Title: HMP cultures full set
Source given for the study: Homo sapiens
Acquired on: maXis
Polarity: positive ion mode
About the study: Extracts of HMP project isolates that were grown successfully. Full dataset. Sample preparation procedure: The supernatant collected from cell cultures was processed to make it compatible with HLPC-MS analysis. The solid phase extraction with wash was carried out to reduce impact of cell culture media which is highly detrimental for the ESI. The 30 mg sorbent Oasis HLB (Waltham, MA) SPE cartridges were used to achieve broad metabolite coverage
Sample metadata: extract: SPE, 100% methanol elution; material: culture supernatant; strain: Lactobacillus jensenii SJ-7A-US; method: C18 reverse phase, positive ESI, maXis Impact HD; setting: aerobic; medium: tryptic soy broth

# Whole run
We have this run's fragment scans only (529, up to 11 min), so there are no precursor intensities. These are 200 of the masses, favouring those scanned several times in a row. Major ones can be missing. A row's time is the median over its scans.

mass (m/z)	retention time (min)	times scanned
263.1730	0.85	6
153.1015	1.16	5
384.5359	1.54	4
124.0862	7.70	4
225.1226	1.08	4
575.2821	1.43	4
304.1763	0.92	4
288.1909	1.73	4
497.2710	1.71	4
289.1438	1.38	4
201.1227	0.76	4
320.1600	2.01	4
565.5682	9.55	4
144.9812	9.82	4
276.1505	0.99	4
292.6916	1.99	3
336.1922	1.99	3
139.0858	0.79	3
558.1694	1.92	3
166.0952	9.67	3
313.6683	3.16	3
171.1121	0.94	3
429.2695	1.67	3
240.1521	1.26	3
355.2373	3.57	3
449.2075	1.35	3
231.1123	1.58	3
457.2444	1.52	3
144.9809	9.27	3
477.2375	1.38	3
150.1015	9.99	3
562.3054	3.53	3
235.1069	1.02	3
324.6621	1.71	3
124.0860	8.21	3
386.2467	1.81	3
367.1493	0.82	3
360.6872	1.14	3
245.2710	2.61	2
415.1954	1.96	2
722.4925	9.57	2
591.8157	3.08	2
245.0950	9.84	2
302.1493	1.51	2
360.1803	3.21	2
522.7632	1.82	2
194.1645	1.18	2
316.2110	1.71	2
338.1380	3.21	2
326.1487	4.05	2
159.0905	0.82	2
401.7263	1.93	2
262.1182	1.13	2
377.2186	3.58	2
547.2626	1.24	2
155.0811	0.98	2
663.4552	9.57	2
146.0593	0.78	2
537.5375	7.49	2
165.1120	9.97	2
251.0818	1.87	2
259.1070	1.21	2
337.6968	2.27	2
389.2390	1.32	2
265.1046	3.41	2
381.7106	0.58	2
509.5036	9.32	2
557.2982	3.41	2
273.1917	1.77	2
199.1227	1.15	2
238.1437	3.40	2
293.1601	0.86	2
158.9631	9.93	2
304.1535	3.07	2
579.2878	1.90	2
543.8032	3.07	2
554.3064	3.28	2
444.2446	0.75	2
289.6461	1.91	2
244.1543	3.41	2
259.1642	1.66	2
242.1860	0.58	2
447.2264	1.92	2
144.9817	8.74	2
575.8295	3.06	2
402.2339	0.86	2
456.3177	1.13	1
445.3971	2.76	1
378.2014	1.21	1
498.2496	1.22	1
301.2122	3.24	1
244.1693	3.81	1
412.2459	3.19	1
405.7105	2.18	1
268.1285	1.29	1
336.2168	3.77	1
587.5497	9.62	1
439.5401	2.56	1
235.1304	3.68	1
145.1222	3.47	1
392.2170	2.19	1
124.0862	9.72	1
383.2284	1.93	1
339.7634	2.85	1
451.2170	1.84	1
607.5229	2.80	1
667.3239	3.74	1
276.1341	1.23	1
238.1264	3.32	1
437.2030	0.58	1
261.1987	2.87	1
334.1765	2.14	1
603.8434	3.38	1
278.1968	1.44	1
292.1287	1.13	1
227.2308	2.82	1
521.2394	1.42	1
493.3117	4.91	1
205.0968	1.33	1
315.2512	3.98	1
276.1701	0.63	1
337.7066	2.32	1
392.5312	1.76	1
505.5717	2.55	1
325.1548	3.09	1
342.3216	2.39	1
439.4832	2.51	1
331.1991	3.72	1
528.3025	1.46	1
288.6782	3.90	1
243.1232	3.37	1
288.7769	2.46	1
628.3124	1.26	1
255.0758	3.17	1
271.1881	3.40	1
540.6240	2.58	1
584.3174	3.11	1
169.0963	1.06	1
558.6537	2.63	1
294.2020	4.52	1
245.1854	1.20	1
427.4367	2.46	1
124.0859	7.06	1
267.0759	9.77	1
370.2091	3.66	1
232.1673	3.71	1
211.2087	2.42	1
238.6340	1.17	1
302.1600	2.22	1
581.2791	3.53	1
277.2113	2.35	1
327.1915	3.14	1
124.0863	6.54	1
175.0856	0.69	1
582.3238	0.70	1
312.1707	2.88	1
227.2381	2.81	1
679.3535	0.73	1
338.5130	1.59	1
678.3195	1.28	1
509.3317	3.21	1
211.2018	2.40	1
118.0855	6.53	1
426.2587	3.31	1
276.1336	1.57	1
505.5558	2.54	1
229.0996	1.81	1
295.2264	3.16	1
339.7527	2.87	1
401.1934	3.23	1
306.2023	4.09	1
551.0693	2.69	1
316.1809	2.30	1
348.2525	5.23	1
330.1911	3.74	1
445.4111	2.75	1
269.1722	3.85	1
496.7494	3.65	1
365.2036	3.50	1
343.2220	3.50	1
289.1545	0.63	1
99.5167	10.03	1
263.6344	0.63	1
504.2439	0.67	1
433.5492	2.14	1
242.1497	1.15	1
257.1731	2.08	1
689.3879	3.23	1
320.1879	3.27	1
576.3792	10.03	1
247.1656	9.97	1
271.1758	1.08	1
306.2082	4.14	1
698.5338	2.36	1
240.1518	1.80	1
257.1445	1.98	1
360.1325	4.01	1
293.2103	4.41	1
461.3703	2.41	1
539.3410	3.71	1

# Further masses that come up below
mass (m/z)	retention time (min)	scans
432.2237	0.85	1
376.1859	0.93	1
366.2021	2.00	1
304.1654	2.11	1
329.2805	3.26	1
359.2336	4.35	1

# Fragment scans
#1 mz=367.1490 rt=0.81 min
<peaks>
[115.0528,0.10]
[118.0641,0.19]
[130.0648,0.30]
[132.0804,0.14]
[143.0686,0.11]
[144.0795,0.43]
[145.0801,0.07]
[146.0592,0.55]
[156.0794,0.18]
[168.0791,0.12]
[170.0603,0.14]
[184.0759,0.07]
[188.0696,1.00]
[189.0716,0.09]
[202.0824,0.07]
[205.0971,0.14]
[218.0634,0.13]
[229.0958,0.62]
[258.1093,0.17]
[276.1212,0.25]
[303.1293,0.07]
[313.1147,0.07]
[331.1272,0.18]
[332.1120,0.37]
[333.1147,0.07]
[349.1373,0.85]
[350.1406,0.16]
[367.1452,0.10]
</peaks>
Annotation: C17H22N2O7, [M+H]+: 1-beta-D-Glucopyranosyl-L-tryptophan or an isomer (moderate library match). NC(Cc1cn(C2OC(CO)C(O)C(O)C2O)c2ccccc12)C(=O)O. Class: Nucleosides, nucleotides, and analogues > Nucleoside and nucleotide analogues.
Peaks:
  118.0641: C8H8N+
  130.0648: C9H8N+
  132.0804: C9H10N+
  143.0686: C7H11O3+
  144.0795: C10H10N+
  146.0592: C9H8NO+
  156.0794: C11H10N+
  168.0791: C12H10N+
  170.0603: C11H8NO+
  184.0759: C12H10NO+
  188.0696: C11H10NO2+
  229.0958: C13H13N2O2+
  258.1093: C12H18O6+•
  276.1212: C15H18NO4+
  332.1120: C17H18NO6+
  367.1452: precursor

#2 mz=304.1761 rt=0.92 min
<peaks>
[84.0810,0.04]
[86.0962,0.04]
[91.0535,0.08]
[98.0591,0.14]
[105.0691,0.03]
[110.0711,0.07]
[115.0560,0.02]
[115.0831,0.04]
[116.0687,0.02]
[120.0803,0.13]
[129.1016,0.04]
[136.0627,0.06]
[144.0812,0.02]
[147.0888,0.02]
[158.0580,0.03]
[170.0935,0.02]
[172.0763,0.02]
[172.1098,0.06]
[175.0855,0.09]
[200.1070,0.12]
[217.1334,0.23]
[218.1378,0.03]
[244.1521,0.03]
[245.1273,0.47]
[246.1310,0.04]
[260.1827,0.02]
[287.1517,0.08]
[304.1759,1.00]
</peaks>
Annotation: Likely N=C(N)NCCCC1NC(=O)C(Cc2ccccc2)NC1=O or a close isomer (C15H21N5O2, [M+H]+). Class: Carboxylic acids and derivatives.
Peaks:
  84.0810: C5H10N+
  86.0962: C5H12N+
  91.0535: C7H7+
  98.0591: C5H8NO+
  105.0691: C8H9+
  110.0711: C5H8N3+
  120.0803: C8H10N+
  129.1016: C6H13N2O+
  136.0627: C7H8N2O+•
  144.0812: C10H10N+
  175.0855: C10H11N2O+
  200.1070: C13H14NO+
  217.1334: C13H17N2O+
  245.1273: C14H17N2O2+
  304.1759: precursor

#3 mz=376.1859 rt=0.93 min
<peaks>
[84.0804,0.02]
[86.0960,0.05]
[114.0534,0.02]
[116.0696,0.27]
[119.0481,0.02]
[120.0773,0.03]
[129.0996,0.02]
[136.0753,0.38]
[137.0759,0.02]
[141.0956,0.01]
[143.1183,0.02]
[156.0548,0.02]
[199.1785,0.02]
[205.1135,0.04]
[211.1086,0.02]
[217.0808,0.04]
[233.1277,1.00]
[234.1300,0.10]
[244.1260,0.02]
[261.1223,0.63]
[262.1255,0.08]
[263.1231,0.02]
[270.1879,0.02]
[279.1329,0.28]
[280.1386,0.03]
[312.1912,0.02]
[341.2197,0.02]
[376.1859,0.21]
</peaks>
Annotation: Likely Pro-Tyr-Pro, O=C(NC(Cc1ccc(O)cc1)C(=O)N1CCCC1C(=O)O)C1CCCN1 or a close isomer (C19H25N3O5, [M+H]+).
Peaks:
  86.0960: C5H12N+
  116.0696: C5H10NO2+
  136.0753: C8H10NO+
  217.0808: C8H13N2O5+
  233.1277: C13H17N2O2+
  261.1223: C14H17N2O3+
  279.1329: C14H19N2O4+
  376.1859: precursor

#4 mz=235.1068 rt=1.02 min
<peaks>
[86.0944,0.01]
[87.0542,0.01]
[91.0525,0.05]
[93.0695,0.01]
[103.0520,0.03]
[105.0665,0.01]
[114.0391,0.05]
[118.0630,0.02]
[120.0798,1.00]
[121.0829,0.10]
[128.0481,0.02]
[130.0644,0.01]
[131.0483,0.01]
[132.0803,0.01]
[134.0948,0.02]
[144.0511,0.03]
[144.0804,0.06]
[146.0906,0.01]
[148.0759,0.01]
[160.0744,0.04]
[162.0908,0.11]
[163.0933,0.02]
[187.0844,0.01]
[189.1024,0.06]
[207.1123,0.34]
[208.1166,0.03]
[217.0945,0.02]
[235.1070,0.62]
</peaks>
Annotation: [M+H]+ of C12H14N2O3; a weak lead is CYCLO(-PHE-SER), O=C1NC(Cc2ccccc2)C(=O)NC1CO or something close to it. Class: Carboxylic acids and derivatives.
Peaks:
  120.0798: C8H10N+
  144.0804: C10H10N+
  160.0744: C10H10NO+
  162.0908: C10H12NO+
  189.1024: C11H13N2O+
  207.1123: C11H15N2O2+
  235.1070: precursor

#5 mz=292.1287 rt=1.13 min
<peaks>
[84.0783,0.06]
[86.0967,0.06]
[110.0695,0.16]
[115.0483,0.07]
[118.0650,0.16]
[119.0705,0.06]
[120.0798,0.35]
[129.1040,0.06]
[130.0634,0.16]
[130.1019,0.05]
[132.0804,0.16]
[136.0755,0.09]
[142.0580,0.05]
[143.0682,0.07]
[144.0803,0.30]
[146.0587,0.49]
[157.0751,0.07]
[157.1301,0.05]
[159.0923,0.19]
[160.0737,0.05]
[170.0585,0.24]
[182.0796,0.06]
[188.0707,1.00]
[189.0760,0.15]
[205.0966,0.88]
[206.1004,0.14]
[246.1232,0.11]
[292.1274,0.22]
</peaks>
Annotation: Likely NC(CO)C(=O)NC(Cc1c[nH]c2ccccc12)C(=O)O or a close isomer (C14H17N3O4, [M+H]+). Class: Carboxylic acids and derivatives.
Peaks:
  86.0967: C5H12N+
  118.0650: C8H8N+
  120.0798: C8H10N+
  132.0804: C9H10N+
  136.0755: C8H10NO+
  144.0803: C10H10N+
  146.0587: C9H8NO+
  157.0751: C10H9N2+
  159.0923: C10H11N2+
  170.0585: C11H8NO+
  182.0796: C9H12NO3+
  188.0707: C11H10NO2+
  205.0966: C11H13N2O2+
  246.1232: C13H16N3O2+
  292.1274: precursor

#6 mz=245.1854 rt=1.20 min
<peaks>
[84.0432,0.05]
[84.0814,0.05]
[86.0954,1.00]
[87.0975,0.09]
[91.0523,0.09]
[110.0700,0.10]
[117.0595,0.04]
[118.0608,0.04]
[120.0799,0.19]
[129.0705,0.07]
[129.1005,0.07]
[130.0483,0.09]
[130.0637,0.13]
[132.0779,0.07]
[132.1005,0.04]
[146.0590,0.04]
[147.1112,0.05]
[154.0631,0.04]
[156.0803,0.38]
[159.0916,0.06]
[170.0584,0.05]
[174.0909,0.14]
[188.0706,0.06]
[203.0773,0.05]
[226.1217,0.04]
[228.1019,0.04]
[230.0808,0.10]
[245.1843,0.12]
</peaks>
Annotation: Likely Leucylleucine, CC(C)CC(N)C(=O)NC(CC(C)C)C(=O)O or a close isomer (C12H24N2O3, [M+H]+). Class: Carboxylic acids and derivatives.
Peaks:
  84.0432: C4H6NO+
  84.0814: C5H10N+
  86.0954: C5H12N+
  120.0799: C8H10N+
  129.0705: C10H9+
  130.0483: C5H8NO3+
  130.0637: C9H8N+
  132.1005: C6H14NO2+
  147.1112: C6H15N2O2+
  245.1843: precursor

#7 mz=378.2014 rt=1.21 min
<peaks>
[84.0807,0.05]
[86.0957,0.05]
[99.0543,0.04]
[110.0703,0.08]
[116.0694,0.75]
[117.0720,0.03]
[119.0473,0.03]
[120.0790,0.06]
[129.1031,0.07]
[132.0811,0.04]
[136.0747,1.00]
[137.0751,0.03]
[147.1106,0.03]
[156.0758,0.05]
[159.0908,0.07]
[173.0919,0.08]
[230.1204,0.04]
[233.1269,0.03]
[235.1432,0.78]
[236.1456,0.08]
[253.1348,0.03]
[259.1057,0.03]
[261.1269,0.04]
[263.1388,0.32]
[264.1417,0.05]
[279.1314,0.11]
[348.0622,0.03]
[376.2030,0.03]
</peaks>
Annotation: [M+H]+ of C19H27N3O5; a weak lead is Tyr-Val-Pro, CC(C)C(NC(=O)C(N)Cc1ccc(O)cc1)C(=O)N1CCCC1C(=O)O or something close to it. Class: Carboxylic acids and derivatives.
Peaks:
  84.0807: C5H10N+
  86.0957: C5H12N+
  110.0703: C5H8N3+
  116.0694: C5H10NO2+
  129.1031: C6H13N2O+
  136.0747: C8H10NO+
  156.0758: C6H10N3O2+
  159.0908: C10H11N2+
  173.0919: C7H13N2O3+
  235.1432: C13H19N2O2+
  263.1388: C14H19N2O3+
  279.1314: C14H19N2O4+

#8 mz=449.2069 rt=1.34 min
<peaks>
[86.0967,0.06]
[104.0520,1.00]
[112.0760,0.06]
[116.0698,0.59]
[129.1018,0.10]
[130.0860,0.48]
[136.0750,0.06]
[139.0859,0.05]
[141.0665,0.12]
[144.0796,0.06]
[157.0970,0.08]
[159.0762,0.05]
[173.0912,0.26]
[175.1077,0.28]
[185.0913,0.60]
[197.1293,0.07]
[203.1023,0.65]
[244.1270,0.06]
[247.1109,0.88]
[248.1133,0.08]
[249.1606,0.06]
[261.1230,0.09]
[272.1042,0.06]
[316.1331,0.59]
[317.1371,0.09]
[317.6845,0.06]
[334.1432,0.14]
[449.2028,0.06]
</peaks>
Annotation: Likely CSCCC(NC(=O)C(NC(=O)C(N)C(C)O)C(C)O)C(=O)N1CCCC1C(=O)O or a close isomer (C18H32N4O7S, [M+H]+). Class: Carboxylic acids and derivatives.
Peaks:
  86.0967: C5H12N+
  104.0520: C4H10NS+
  112.0760: C6H10NO+
  116.0698: C5H10NO2+
  129.1018: C6H13N2O+
  130.0860: C6H12NO2+
  136.0750: C8H10NO+
  139.0859: C7H11N2O+
  141.0665: C6H9N2O2+
  144.0796: C10H10N+
  157.0970: C7H13N2O2+
  159.0762: C6H11N2O3+
  173.0912: C7H13N2O3+
  175.1077: C7H15N2O3+
  185.0913: C8H13N2O3+
  197.1293: C10H17N2O2+
  203.1023: C8H15N2O4+
  247.1109: C10H19N2O3S+
  272.1042: C11H18N3O3S+
  334.1432: C13H24N3O5S+
  449.2028: precursor

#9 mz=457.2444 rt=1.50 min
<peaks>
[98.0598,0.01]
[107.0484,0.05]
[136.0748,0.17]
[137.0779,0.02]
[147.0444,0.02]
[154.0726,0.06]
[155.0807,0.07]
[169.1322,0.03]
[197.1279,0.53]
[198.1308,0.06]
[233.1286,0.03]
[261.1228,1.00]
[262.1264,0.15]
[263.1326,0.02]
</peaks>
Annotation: [M+H]+ of C24H32N4O5; a weak lead is Mabetailiamide, CC(C)C1NC(=O)C2CCCN2C(=O)C(Cc2ccc(O)cc2)NC(=O)C2CCCN2C1=O or something close to it. Class: Carboxylic acids and derivatives.
Peaks:
  107.0484: C7H7O+
  136.0748: C8H10NO+
  155.0807: C7H11N2O2+
  197.1279: C10H17N2O2+
  261.1228: C14H17N2O3+

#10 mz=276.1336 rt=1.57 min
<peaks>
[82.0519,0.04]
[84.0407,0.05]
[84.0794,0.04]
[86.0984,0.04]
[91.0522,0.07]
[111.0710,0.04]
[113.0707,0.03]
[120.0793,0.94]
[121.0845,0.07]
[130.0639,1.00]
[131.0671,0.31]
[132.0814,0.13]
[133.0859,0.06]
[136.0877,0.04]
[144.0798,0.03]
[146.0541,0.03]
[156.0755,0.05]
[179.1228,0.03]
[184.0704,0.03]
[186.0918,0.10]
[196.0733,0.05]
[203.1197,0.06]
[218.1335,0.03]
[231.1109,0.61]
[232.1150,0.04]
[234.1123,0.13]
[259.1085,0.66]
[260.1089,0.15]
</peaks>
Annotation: Likely Cyclo(S-Phe-S-Gln), NC(=O)CCC1NC(=O)C(Cc2ccccc2)NC1=O or a close isomer (C14H17N3O3, [M+H]+). Class: Carboxylic acids and derivatives.
Peaks:
  120.0793: C8H10N+
  130.0639: C9H8N+
  132.0814: C9H10N+
  156.0755: C6H10N3O2+
  186.0918: C12H12NO+
  231.1109: C13H15N2O2+
  234.1123: C13H16NO3+
  259.1085: C14H15N2O3+

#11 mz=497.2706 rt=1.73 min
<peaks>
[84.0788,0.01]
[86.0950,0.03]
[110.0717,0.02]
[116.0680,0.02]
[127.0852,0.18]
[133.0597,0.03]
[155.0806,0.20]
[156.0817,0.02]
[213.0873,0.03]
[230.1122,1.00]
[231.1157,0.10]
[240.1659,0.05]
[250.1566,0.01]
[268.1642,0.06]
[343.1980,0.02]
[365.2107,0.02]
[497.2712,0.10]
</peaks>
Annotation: [M+H]+ of C22H36N6O7; a weak lead is CCC(C)C(NC(=O)C1CCCN1C(=O)CN)C(=O)N1CCCC1C(=O)NC(CC(N)=O)C(=O)O or something close to it. Class: Polypeptides.
Peaks:
  127.0852: C6H11N2O+
  155.0806: C7H11N2O2+
  230.1122: C9H16N3O4+
  240.1659: C7H22N5O4+
  268.1642: C13H22N3O3+
  497.2712: precursor

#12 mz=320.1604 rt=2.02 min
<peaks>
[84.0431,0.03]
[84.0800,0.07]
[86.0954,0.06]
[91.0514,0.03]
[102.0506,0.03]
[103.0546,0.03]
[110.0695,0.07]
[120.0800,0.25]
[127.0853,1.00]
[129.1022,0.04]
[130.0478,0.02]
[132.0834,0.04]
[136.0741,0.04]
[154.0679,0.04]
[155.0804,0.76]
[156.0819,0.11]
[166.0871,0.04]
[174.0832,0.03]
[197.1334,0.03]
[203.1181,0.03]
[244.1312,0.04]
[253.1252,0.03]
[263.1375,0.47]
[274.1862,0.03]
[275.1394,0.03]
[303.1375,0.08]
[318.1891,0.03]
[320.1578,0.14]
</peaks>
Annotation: Likely Gly-Pro-Phe, NCC(=O)N1CCCC1C(=O)NC(Cc1ccccc1)C(=O)O or a close isomer (C16H21N3O4, [M+H]+). Class: Polypeptides.
Peaks:
  84.0800: C5H10N+
  86.0954: C5H12N+
  120.0800: C8H10N+
  127.0853: C6H11N2O+
  155.0804: C7H11N2O2+
  166.0871: C9H12NO2+
  263.1375: C14H19N2O3+
  320.1578: precursor

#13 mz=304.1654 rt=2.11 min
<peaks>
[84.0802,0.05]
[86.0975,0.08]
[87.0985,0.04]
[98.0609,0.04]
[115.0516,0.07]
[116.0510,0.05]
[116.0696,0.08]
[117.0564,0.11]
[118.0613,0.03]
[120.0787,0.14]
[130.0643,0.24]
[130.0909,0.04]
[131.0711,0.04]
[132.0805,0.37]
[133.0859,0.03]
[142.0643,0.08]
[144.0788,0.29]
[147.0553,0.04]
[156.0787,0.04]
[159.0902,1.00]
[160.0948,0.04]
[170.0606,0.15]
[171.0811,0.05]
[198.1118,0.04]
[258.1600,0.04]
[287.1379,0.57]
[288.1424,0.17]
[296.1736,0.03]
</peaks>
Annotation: [M+H]+ of C16H21N3O3; a weak lead is tryptophylvaline, CC(C)C(NC(=O)C(N)Cc1c[nH]c2ccccc12)C(=O)O or something close to it. Class: Carboxylic acids and derivatives.
Peaks:
  84.0802: C5H10N+
  116.0696: C5H10NO2+
  117.0564: C8H7N+•
  130.0643: C9H8N+
  131.0711: C6H11O3+
  132.0805: C9H10N+
  142.0643: C10H8N+
  159.0902: C10H11N2+
  170.0606: C11H8NO+
  171.0811: C12H11O+
  258.1600: C15H20N3O+
  287.1379: C16H19N2O3+

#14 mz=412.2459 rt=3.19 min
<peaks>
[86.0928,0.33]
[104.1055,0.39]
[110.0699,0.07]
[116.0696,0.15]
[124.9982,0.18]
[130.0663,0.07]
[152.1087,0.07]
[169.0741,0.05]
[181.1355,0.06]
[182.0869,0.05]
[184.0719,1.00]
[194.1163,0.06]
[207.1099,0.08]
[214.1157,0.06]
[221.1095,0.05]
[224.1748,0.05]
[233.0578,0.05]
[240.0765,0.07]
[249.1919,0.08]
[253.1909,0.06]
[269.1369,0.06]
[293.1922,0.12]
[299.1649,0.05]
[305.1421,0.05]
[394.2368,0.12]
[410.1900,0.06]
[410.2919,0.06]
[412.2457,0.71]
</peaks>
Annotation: Fragments are those of a lysophosphatidylcholine. Mass fits LPC 10:0, C18H38NO7P, as [M+H]+.
Peaks:
  104.1055: C5H14NO+
  116.0696: C5H10NO2+
  184.0719: C5H15NO4P+
  194.1163: C11H16NO2+
  253.1909: C12H30O3P+
  394.2368: C18H37NO6P+
  412.2457: precursor

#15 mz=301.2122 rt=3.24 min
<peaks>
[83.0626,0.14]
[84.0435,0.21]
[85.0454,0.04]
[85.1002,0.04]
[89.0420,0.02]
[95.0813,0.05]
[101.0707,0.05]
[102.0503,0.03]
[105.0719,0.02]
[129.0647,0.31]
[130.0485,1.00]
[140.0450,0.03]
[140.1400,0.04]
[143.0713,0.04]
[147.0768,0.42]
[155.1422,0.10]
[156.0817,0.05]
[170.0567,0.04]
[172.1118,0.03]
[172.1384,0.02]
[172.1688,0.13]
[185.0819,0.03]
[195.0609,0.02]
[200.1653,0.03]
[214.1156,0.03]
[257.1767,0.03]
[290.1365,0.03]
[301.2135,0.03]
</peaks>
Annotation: [M+H]+ of C15H28N2O4; best candidate, uncertain: Gln-C10:0, CCCCCCCCCC(=O)NC(CCC(N)=O)C(=O)O. Class: Carboxylic acids and derivatives.
Candidates for C15H28N2O4 [M+H]+, with the chance of each:
  Gln-C10:0, CCCCCCCCCC(=O)NC(CCC(N)=O)C(=O)O 64%
  2-amino-5-(decanoylamino)-5-oxopentanoic acid, CCCCCCCCCC(=O)NC(=O)CCC(N)C(=O)O 4%
  not listed 32%
Peaks:
  84.0435: C4H6NO+
  101.0707: C4H9N2O+
  129.0647: C5H9N2O2+
  130.0485: C5H8NO3+
  147.0768: C5H11N2O3+
  155.1422: C10H19O+
  172.1688: C10H22NO+
  301.2135: precursor

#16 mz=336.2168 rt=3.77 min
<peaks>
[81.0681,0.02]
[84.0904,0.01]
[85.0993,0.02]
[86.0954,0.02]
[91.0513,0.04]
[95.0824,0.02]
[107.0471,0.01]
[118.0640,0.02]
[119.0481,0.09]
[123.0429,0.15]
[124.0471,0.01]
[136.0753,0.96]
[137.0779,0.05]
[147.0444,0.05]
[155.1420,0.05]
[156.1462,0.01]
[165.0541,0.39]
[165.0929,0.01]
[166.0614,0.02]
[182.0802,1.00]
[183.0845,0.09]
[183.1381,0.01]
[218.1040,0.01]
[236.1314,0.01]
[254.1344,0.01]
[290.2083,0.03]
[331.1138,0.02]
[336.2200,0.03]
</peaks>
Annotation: Level 2: C10:0 N-Acyl Tyrosine | C19H29NO4 | [M+H]+ | CCCCCCCCCC(=O)NC(Cc1ccc(O)cc1)C(=O)O. Compound class: Carboxylic acids and derivatives.
Peaks:
  119.0481: C8H7O+
  123.0429: C7H7O2+
  136.0753: C8H10NO+ tyrosine immonium
  147.0444: C9H7O2+
  155.1420: C10H19O+ (piece *C(=O)CCCCCCCCC)
  165.0541: C9H9O3+ (piece *C(Cc1ccc(O)cc1)C(=O)O)
  182.0802: C9H12NO3+ (piece *NC(Cc1ccc(O)cc1)C(=O)O)
  290.2083: C18H28NO2+
  336.2200: precursor

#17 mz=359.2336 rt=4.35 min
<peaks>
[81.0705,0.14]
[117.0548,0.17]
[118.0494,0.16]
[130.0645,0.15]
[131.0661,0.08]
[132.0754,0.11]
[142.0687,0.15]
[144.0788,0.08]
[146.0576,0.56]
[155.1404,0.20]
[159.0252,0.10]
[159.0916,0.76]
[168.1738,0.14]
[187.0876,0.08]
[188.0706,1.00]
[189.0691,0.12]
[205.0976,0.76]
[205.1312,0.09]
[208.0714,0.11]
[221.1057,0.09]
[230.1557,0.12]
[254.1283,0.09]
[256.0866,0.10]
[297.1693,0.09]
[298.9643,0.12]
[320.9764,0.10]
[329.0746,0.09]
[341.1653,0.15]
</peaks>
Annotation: Likely C10:0 N-Acyl Tryptophan, CCCCCCCCCC(=O)NC(Cc1c[nH]c2ccccc12)C(=O)O or a close isomer (C21H30N2O3, [M+H]+). Class: Carboxylic acids and derivatives.
Candidates for C21H30N2O3 [M+H]+, with the chance of each:
  C10:0 N-Acyl Tryptophan, CCCCCCCCCC(=O)NC(Cc1c[nH]c2ccccc12)C(=O)O 43%
  not listed 57%
Peaks:
  81.0705: C6H9+
  117.0548: C5H9O3+
  118.0494: C4H8NO3+
  130.0645: C9H8N+
  159.0916: C10H11N2+
  168.1738: C11H22N+
  188.0706: C11H10NO2+
  189.0691: C15H9+
  205.0976: C11H13N2O2+

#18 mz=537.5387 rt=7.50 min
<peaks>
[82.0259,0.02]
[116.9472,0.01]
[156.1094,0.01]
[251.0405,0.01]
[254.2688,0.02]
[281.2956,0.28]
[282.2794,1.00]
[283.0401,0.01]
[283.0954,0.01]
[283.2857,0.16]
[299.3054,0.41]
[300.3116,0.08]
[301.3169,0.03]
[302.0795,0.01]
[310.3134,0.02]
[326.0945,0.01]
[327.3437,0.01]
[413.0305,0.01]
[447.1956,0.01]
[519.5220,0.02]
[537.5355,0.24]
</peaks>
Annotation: [M+H]+ of C34H68N2O2; a weak lead is N-[2-(hexadecanoylamino)ethyl]hexadecanamide, CCCCCCCCCCCCCCCC(=O)NCCNC(=O)CCCCCCCCCCCCCCC or something close to it. Class: Fatty Acyls.
Peaks:
  281.2956: C18H37N2+
  282.2794: C18H36NO+
  299.3054: C18H39N2O+
  537.5355: precursor

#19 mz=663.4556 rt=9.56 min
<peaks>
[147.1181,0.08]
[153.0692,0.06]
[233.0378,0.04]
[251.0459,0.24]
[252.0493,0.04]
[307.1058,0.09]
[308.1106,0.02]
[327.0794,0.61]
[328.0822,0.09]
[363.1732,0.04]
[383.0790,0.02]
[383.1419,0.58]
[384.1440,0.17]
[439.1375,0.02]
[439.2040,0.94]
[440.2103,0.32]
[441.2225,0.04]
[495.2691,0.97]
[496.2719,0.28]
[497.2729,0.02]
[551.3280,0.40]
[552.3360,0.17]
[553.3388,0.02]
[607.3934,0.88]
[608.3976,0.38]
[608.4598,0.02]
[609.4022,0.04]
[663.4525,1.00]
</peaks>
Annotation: Level 2: Tris(2,4-di-tert-butylphenyl)phosphate | C42H63O4P | [M+H]+ | CC(C)(C)c1ccc(OP(=O)(Oc2ccc(C(C)(C)C)cc2C(C)(C)C)Oc2ccc(C(C)(C)C)cc2C(C)(C)C)c(C(C)(C)C)c1. (Organic acids and derivatives / Organic phosphoric acids and derivatives).
Peaks:
  383.1419: C22H24O4P+
  439.2040: C26H32O4P+
  551.3280: C34H48O4P+
  552.3360: C34H49O4P+•
  607.3934: C38H56O4P+
  663.4525: precursor

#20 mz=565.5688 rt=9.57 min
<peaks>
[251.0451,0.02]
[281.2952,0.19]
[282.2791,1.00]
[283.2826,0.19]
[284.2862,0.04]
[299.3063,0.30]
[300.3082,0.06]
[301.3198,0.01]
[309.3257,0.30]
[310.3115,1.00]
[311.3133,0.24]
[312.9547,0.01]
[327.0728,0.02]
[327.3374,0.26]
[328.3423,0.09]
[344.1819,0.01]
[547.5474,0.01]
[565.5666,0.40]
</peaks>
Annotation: Likely N-[2-(hexadecanoylamino)ethyl]octadecanamide, CCCCCCCCCCCCCCCCCC(=O)NCCNC(=O)CCCCCCCCCCCCCCC or a close isomer (C36H72N2O2, [M+H]+). Class: Fatty Acyls.
Peaks:
  281.2952: C18H37N2+
  282.2791: C18H36NO+
  299.3063: C18H39N2O+
  309.3257: C20H41N2+
  310.3115: C20H40NO+
  327.3374: C20H43N2O+
  565.5666: precursor

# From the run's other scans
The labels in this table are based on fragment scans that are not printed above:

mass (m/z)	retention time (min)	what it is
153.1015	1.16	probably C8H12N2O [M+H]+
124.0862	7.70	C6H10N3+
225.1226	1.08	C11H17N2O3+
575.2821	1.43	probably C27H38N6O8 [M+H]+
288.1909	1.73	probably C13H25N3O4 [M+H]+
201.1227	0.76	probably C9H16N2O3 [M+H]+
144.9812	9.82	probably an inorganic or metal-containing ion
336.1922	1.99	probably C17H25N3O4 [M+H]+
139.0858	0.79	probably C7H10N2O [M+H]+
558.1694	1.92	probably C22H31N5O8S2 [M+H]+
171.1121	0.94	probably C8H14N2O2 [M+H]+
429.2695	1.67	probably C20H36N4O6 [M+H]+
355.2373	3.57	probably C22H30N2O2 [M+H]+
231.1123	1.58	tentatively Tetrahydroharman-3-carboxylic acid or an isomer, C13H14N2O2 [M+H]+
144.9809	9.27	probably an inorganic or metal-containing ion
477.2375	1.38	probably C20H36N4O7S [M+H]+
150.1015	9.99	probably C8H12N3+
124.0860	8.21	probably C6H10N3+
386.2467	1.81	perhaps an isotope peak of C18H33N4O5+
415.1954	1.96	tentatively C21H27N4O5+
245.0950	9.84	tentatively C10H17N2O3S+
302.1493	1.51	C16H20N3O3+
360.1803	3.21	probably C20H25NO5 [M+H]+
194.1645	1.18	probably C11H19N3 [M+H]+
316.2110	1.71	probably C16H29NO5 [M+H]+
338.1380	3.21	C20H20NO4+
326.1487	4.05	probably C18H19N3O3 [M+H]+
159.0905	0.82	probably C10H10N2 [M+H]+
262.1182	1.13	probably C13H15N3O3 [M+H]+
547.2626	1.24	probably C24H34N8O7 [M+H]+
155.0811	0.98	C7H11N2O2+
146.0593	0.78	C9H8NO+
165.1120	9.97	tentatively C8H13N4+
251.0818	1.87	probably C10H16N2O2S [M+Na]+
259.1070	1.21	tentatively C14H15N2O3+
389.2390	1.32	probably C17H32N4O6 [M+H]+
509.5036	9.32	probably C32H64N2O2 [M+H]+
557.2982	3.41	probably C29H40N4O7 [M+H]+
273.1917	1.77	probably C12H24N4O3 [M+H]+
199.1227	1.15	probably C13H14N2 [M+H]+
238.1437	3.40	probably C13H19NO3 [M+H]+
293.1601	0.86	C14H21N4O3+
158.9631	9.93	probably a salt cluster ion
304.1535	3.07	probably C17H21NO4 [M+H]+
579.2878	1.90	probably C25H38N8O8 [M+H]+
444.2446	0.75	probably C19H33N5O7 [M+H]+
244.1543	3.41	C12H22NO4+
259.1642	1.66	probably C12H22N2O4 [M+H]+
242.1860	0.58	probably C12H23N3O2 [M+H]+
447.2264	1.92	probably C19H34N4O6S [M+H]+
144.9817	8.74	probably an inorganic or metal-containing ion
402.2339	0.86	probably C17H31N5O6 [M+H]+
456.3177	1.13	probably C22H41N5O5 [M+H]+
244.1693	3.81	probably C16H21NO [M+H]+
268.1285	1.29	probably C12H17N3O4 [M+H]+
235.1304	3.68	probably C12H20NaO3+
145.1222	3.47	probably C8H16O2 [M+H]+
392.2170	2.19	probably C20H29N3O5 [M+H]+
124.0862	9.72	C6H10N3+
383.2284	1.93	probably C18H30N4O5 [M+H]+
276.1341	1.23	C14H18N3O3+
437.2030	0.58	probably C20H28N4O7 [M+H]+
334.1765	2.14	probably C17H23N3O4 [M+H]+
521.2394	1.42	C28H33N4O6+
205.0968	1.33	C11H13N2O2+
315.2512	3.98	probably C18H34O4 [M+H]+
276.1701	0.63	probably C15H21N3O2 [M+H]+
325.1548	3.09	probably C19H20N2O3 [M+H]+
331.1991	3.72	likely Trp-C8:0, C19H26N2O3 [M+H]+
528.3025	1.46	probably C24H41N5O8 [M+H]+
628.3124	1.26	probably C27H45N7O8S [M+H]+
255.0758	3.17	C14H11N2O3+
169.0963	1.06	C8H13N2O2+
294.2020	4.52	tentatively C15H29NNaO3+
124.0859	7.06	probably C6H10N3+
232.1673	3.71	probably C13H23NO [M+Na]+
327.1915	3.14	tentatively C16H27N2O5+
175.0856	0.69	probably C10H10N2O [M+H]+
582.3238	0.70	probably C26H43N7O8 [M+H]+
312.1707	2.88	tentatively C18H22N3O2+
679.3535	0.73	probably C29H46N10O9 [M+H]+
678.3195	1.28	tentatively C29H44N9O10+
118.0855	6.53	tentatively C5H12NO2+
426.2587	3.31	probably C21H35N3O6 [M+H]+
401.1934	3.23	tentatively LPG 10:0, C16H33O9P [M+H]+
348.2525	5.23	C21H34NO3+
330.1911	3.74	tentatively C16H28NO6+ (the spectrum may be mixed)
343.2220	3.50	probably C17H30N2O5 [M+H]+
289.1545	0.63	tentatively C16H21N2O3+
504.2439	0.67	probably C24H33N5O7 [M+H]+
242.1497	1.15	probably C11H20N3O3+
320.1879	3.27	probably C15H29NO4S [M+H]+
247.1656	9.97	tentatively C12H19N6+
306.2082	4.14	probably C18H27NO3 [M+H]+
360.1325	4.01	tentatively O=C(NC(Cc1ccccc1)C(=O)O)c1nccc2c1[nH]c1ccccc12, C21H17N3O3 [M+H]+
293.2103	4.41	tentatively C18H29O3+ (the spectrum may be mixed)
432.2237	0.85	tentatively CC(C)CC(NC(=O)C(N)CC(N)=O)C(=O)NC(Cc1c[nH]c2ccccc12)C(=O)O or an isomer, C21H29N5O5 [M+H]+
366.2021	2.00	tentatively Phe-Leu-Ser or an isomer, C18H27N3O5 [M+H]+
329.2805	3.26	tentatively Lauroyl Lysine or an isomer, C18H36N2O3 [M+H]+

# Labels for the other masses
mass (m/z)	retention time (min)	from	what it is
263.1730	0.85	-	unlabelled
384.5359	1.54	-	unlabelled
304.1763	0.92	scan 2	likely N=C(N)NCCCC1NC(=O)C(Cc2ccccc2)NC1=O or an isomer, C15H21N5O2 [M+H]+
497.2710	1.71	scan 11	tentatively CCC(C)C(NC(=O)C1CCCN1C(=O)CN)C(=O)N1CCCC1C(=O)NC(CC(N)=O)C(=O)O or an isomer, C22H36N6O7 [M+H]+
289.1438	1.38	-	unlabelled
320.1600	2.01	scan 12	likely Gly-Pro-Phe or an isomer, C16H21N3O4 [M+H]+
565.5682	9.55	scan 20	likely N-[2-(hexadecanoylamino)ethyl]octadecanamide or an isomer, C36H72N2O2 [M+H]+, usually a lab contaminant
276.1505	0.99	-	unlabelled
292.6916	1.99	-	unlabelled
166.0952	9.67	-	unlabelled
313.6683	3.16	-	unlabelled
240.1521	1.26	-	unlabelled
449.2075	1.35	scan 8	likely CSCCC(NC(=O)C(NC(=O)C(N)C(C)O)C(C)O)C(=O)N1CCCC1C(=O)O or an isomer, C18H32N4O7S [M+H]+
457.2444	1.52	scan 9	tentatively Mabetailiamide or an isomer, C24H32N4O5 [M+H]+
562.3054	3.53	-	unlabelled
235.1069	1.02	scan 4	tentatively CYCLO(-PHE-SER) or an isomer, C12H14N2O3 [M+H]+
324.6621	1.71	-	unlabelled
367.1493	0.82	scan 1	tentatively 1-beta-D-Glucopyranosyl-L-tryptophan or an isomer, C17H22N2O7 [M+H]+
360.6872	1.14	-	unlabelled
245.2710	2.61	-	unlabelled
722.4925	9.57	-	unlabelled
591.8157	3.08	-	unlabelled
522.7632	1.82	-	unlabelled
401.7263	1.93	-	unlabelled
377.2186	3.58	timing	probably [M+Na]+ of the molecule that gives 355.2373 (C22H30N2O2)
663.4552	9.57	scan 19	putatively Tris(2,4-di-tert-butylphenyl)phosphate, C42H63O4P [M+H]+, usually a lab contaminant
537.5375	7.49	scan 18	tentatively N-[2-(hexadecanoylamino)ethyl]hexadecanamide or an isomer, C34H68N2O2 [M+H]+, usually a lab contaminant
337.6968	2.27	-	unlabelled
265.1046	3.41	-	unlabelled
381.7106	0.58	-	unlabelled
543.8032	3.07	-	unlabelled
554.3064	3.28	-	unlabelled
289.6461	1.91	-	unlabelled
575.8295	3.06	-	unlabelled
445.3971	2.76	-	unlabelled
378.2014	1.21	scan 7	tentatively Tyr-Val-Pro or an isomer, C19H27N3O5 [M+H]+
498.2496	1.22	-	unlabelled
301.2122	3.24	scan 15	tentatively Gln-C10:0, C15H28N2O4 [M+H]+
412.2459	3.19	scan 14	LPC 10:0, C18H38NO7P [M+H]+
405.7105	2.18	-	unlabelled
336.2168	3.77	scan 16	putatively C10:0 N-Acyl Tyrosine, C19H29NO4 [M+H]+
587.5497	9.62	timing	probably [M+Na]+ of the molecule that gives 565.5682 (likely N-[2-(hexadecanoylamino)ethyl]octadecanamide or an isomer), usually a lab contaminant
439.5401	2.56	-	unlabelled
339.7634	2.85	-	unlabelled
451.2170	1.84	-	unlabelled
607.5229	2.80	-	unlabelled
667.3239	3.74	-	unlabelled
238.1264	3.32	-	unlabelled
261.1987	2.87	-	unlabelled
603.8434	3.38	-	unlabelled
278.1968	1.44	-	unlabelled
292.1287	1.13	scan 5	likely NC(CO)C(=O)NC(Cc1c[nH]c2ccccc12)C(=O)O or an isomer, C14H17N3O4 [M+H]+
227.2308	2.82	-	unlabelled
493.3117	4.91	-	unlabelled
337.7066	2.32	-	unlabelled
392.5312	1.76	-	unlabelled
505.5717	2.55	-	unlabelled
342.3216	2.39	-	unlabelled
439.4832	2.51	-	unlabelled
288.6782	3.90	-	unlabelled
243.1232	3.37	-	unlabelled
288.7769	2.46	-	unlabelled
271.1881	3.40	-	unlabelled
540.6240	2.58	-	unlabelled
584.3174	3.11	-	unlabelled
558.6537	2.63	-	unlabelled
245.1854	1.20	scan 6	likely Leucylleucine or an isomer, C12H24N2O3 [M+H]+
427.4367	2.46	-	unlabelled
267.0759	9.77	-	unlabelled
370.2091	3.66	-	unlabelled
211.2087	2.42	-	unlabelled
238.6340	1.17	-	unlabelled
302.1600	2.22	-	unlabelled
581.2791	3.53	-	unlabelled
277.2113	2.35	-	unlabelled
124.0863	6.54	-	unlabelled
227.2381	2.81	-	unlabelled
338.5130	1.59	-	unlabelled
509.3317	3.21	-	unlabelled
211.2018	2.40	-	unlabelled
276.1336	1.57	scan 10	likely Cyclo(S-Phe-S-Gln) or an isomer, C14H17N3O3 [M+H]+
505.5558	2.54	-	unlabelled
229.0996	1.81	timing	probably [M+H]+ of the molecule that gives 251.0818 (C10H16N2O2S)
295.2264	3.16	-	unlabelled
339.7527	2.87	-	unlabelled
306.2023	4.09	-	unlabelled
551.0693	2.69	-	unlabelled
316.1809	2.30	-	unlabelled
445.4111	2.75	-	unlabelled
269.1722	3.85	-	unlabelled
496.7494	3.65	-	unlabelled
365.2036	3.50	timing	probably [M+Na]+ of the molecule that gives 343.2220 (C17H30N2O5)
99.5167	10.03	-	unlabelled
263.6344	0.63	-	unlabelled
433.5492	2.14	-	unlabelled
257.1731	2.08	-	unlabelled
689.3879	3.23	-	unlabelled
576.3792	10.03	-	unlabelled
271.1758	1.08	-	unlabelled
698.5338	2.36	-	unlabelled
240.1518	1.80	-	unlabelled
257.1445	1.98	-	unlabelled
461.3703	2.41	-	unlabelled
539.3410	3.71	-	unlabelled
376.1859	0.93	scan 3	likely Pro-Tyr-Pro or an isomer, C19H25N3O5 [M+H]+
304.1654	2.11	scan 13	tentatively tryptophylvaline or an isomer, C16H21N3O3 [M+H]+
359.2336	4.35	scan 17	likely C10:0 N-Acyl Tryptophan or an isomer, C21H30N2O3 [M+H]+

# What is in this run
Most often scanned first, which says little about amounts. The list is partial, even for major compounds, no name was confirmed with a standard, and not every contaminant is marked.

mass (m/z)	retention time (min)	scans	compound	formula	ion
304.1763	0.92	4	likely N=C(N)NCCCC1NC(=O)C(Cc2ccccc2)NC1=O or an isomer	C15H21N5O2	[M+H]+
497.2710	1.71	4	tentatively CCC(C)C(NC(=O)C1CCCN1C(=O)CN)C(=O)N1CCCC1C(=O)NC(CC(N)=O)C(=O)O or an isomer	C22H36N6O7	[M+H]+
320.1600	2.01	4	likely Gly-Pro-Phe or an isomer	C16H21N3O4	[M+H]+
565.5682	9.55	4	likely N-[2-(hexadecanoylamino)ethyl]octadecanamide or an isomer, usually a lab contaminant	C36H72N2O2	[M+H]+
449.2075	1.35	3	likely CSCCC(NC(=O)C(NC(=O)C(N)C(C)O)C(C)O)C(=O)N1CCCC1C(=O)O or an isomer	C18H32N4O7S	[M+H]+
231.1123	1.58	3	tentatively Tetrahydroharman-3-carboxylic acid or an isomer	C13H14N2O2	[M+H]+
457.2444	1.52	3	tentatively Mabetailiamide or an isomer	C24H32N4O5	[M+H]+
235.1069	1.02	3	tentatively CYCLO(-PHE-SER) or an isomer	C12H14N2O3	[M+H]+
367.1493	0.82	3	tentatively 1-beta-D-Glucopyranosyl-L-tryptophan or an isomer	C17H22N2O7	[M+H]+
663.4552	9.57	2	putatively Tris(2,4-di-tert-butylphenyl)phosphate, usually a lab contaminant	C42H63O4P	[M+H]+
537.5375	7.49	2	tentatively N-[2-(hexadecanoylamino)ethyl]hexadecanamide or an isomer, usually a lab contaminant	C34H68N2O2	[M+H]+
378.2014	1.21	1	tentatively Tyr-Val-Pro or an isomer	C19H27N3O5	[M+H]+
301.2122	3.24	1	tentatively Gln-C10:0	C15H28N2O4	[M+H]+
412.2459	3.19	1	LPC 10:0	C18H38NO7P	[M+H]+
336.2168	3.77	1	putatively C10:0 N-Acyl Tyrosine	C19H29NO4	[M+H]+
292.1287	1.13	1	likely NC(CO)C(=O)NC(Cc1c[nH]c2ccccc12)C(=O)O or an isomer	C14H17N3O4	[M+H]+
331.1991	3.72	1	likely Trp-C8:0	C19H26N2O3	[M+H]+
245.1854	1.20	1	likely Leucylleucine or an isomer	C12H24N2O3	[M+H]+
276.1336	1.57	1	likely Cyclo(S-Phe-S-Gln) or an isomer	C14H17N3O3	[M+H]+
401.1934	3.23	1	tentatively LPG 10:0	C16H33O9P	[M+H]+
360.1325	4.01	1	tentatively O=C(NC(Cc1ccccc1)C(=O)O)c1nccc2c1[nH]c1ccccc12	C21H17N3O3	[M+H]+
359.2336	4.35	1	likely C10:0 N-Acyl Tryptophan or an isomer	C21H30N2O3	[M+H]+
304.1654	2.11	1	tentatively tryptophylvaline or an isomer	C16H21N3O3	[M+H]+
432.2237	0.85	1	tentatively CC(C)CC(NC(=O)C(N)CC(N)=O)C(=O)NC(Cc1c[nH]c2ccccc12)C(=O)O or an isomer	C21H29N5O5	[M+H]+
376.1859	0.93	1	likely Pro-Tyr-Pro or an isomer	C19H25N3O5	[M+H]+
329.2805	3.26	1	tentatively Lauroyl Lysine or an isomer	C18H36N2O3	[M+H]+
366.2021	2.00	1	tentatively Phe-Leu-Ser or an isomer	C18H27N3O5	[M+H]+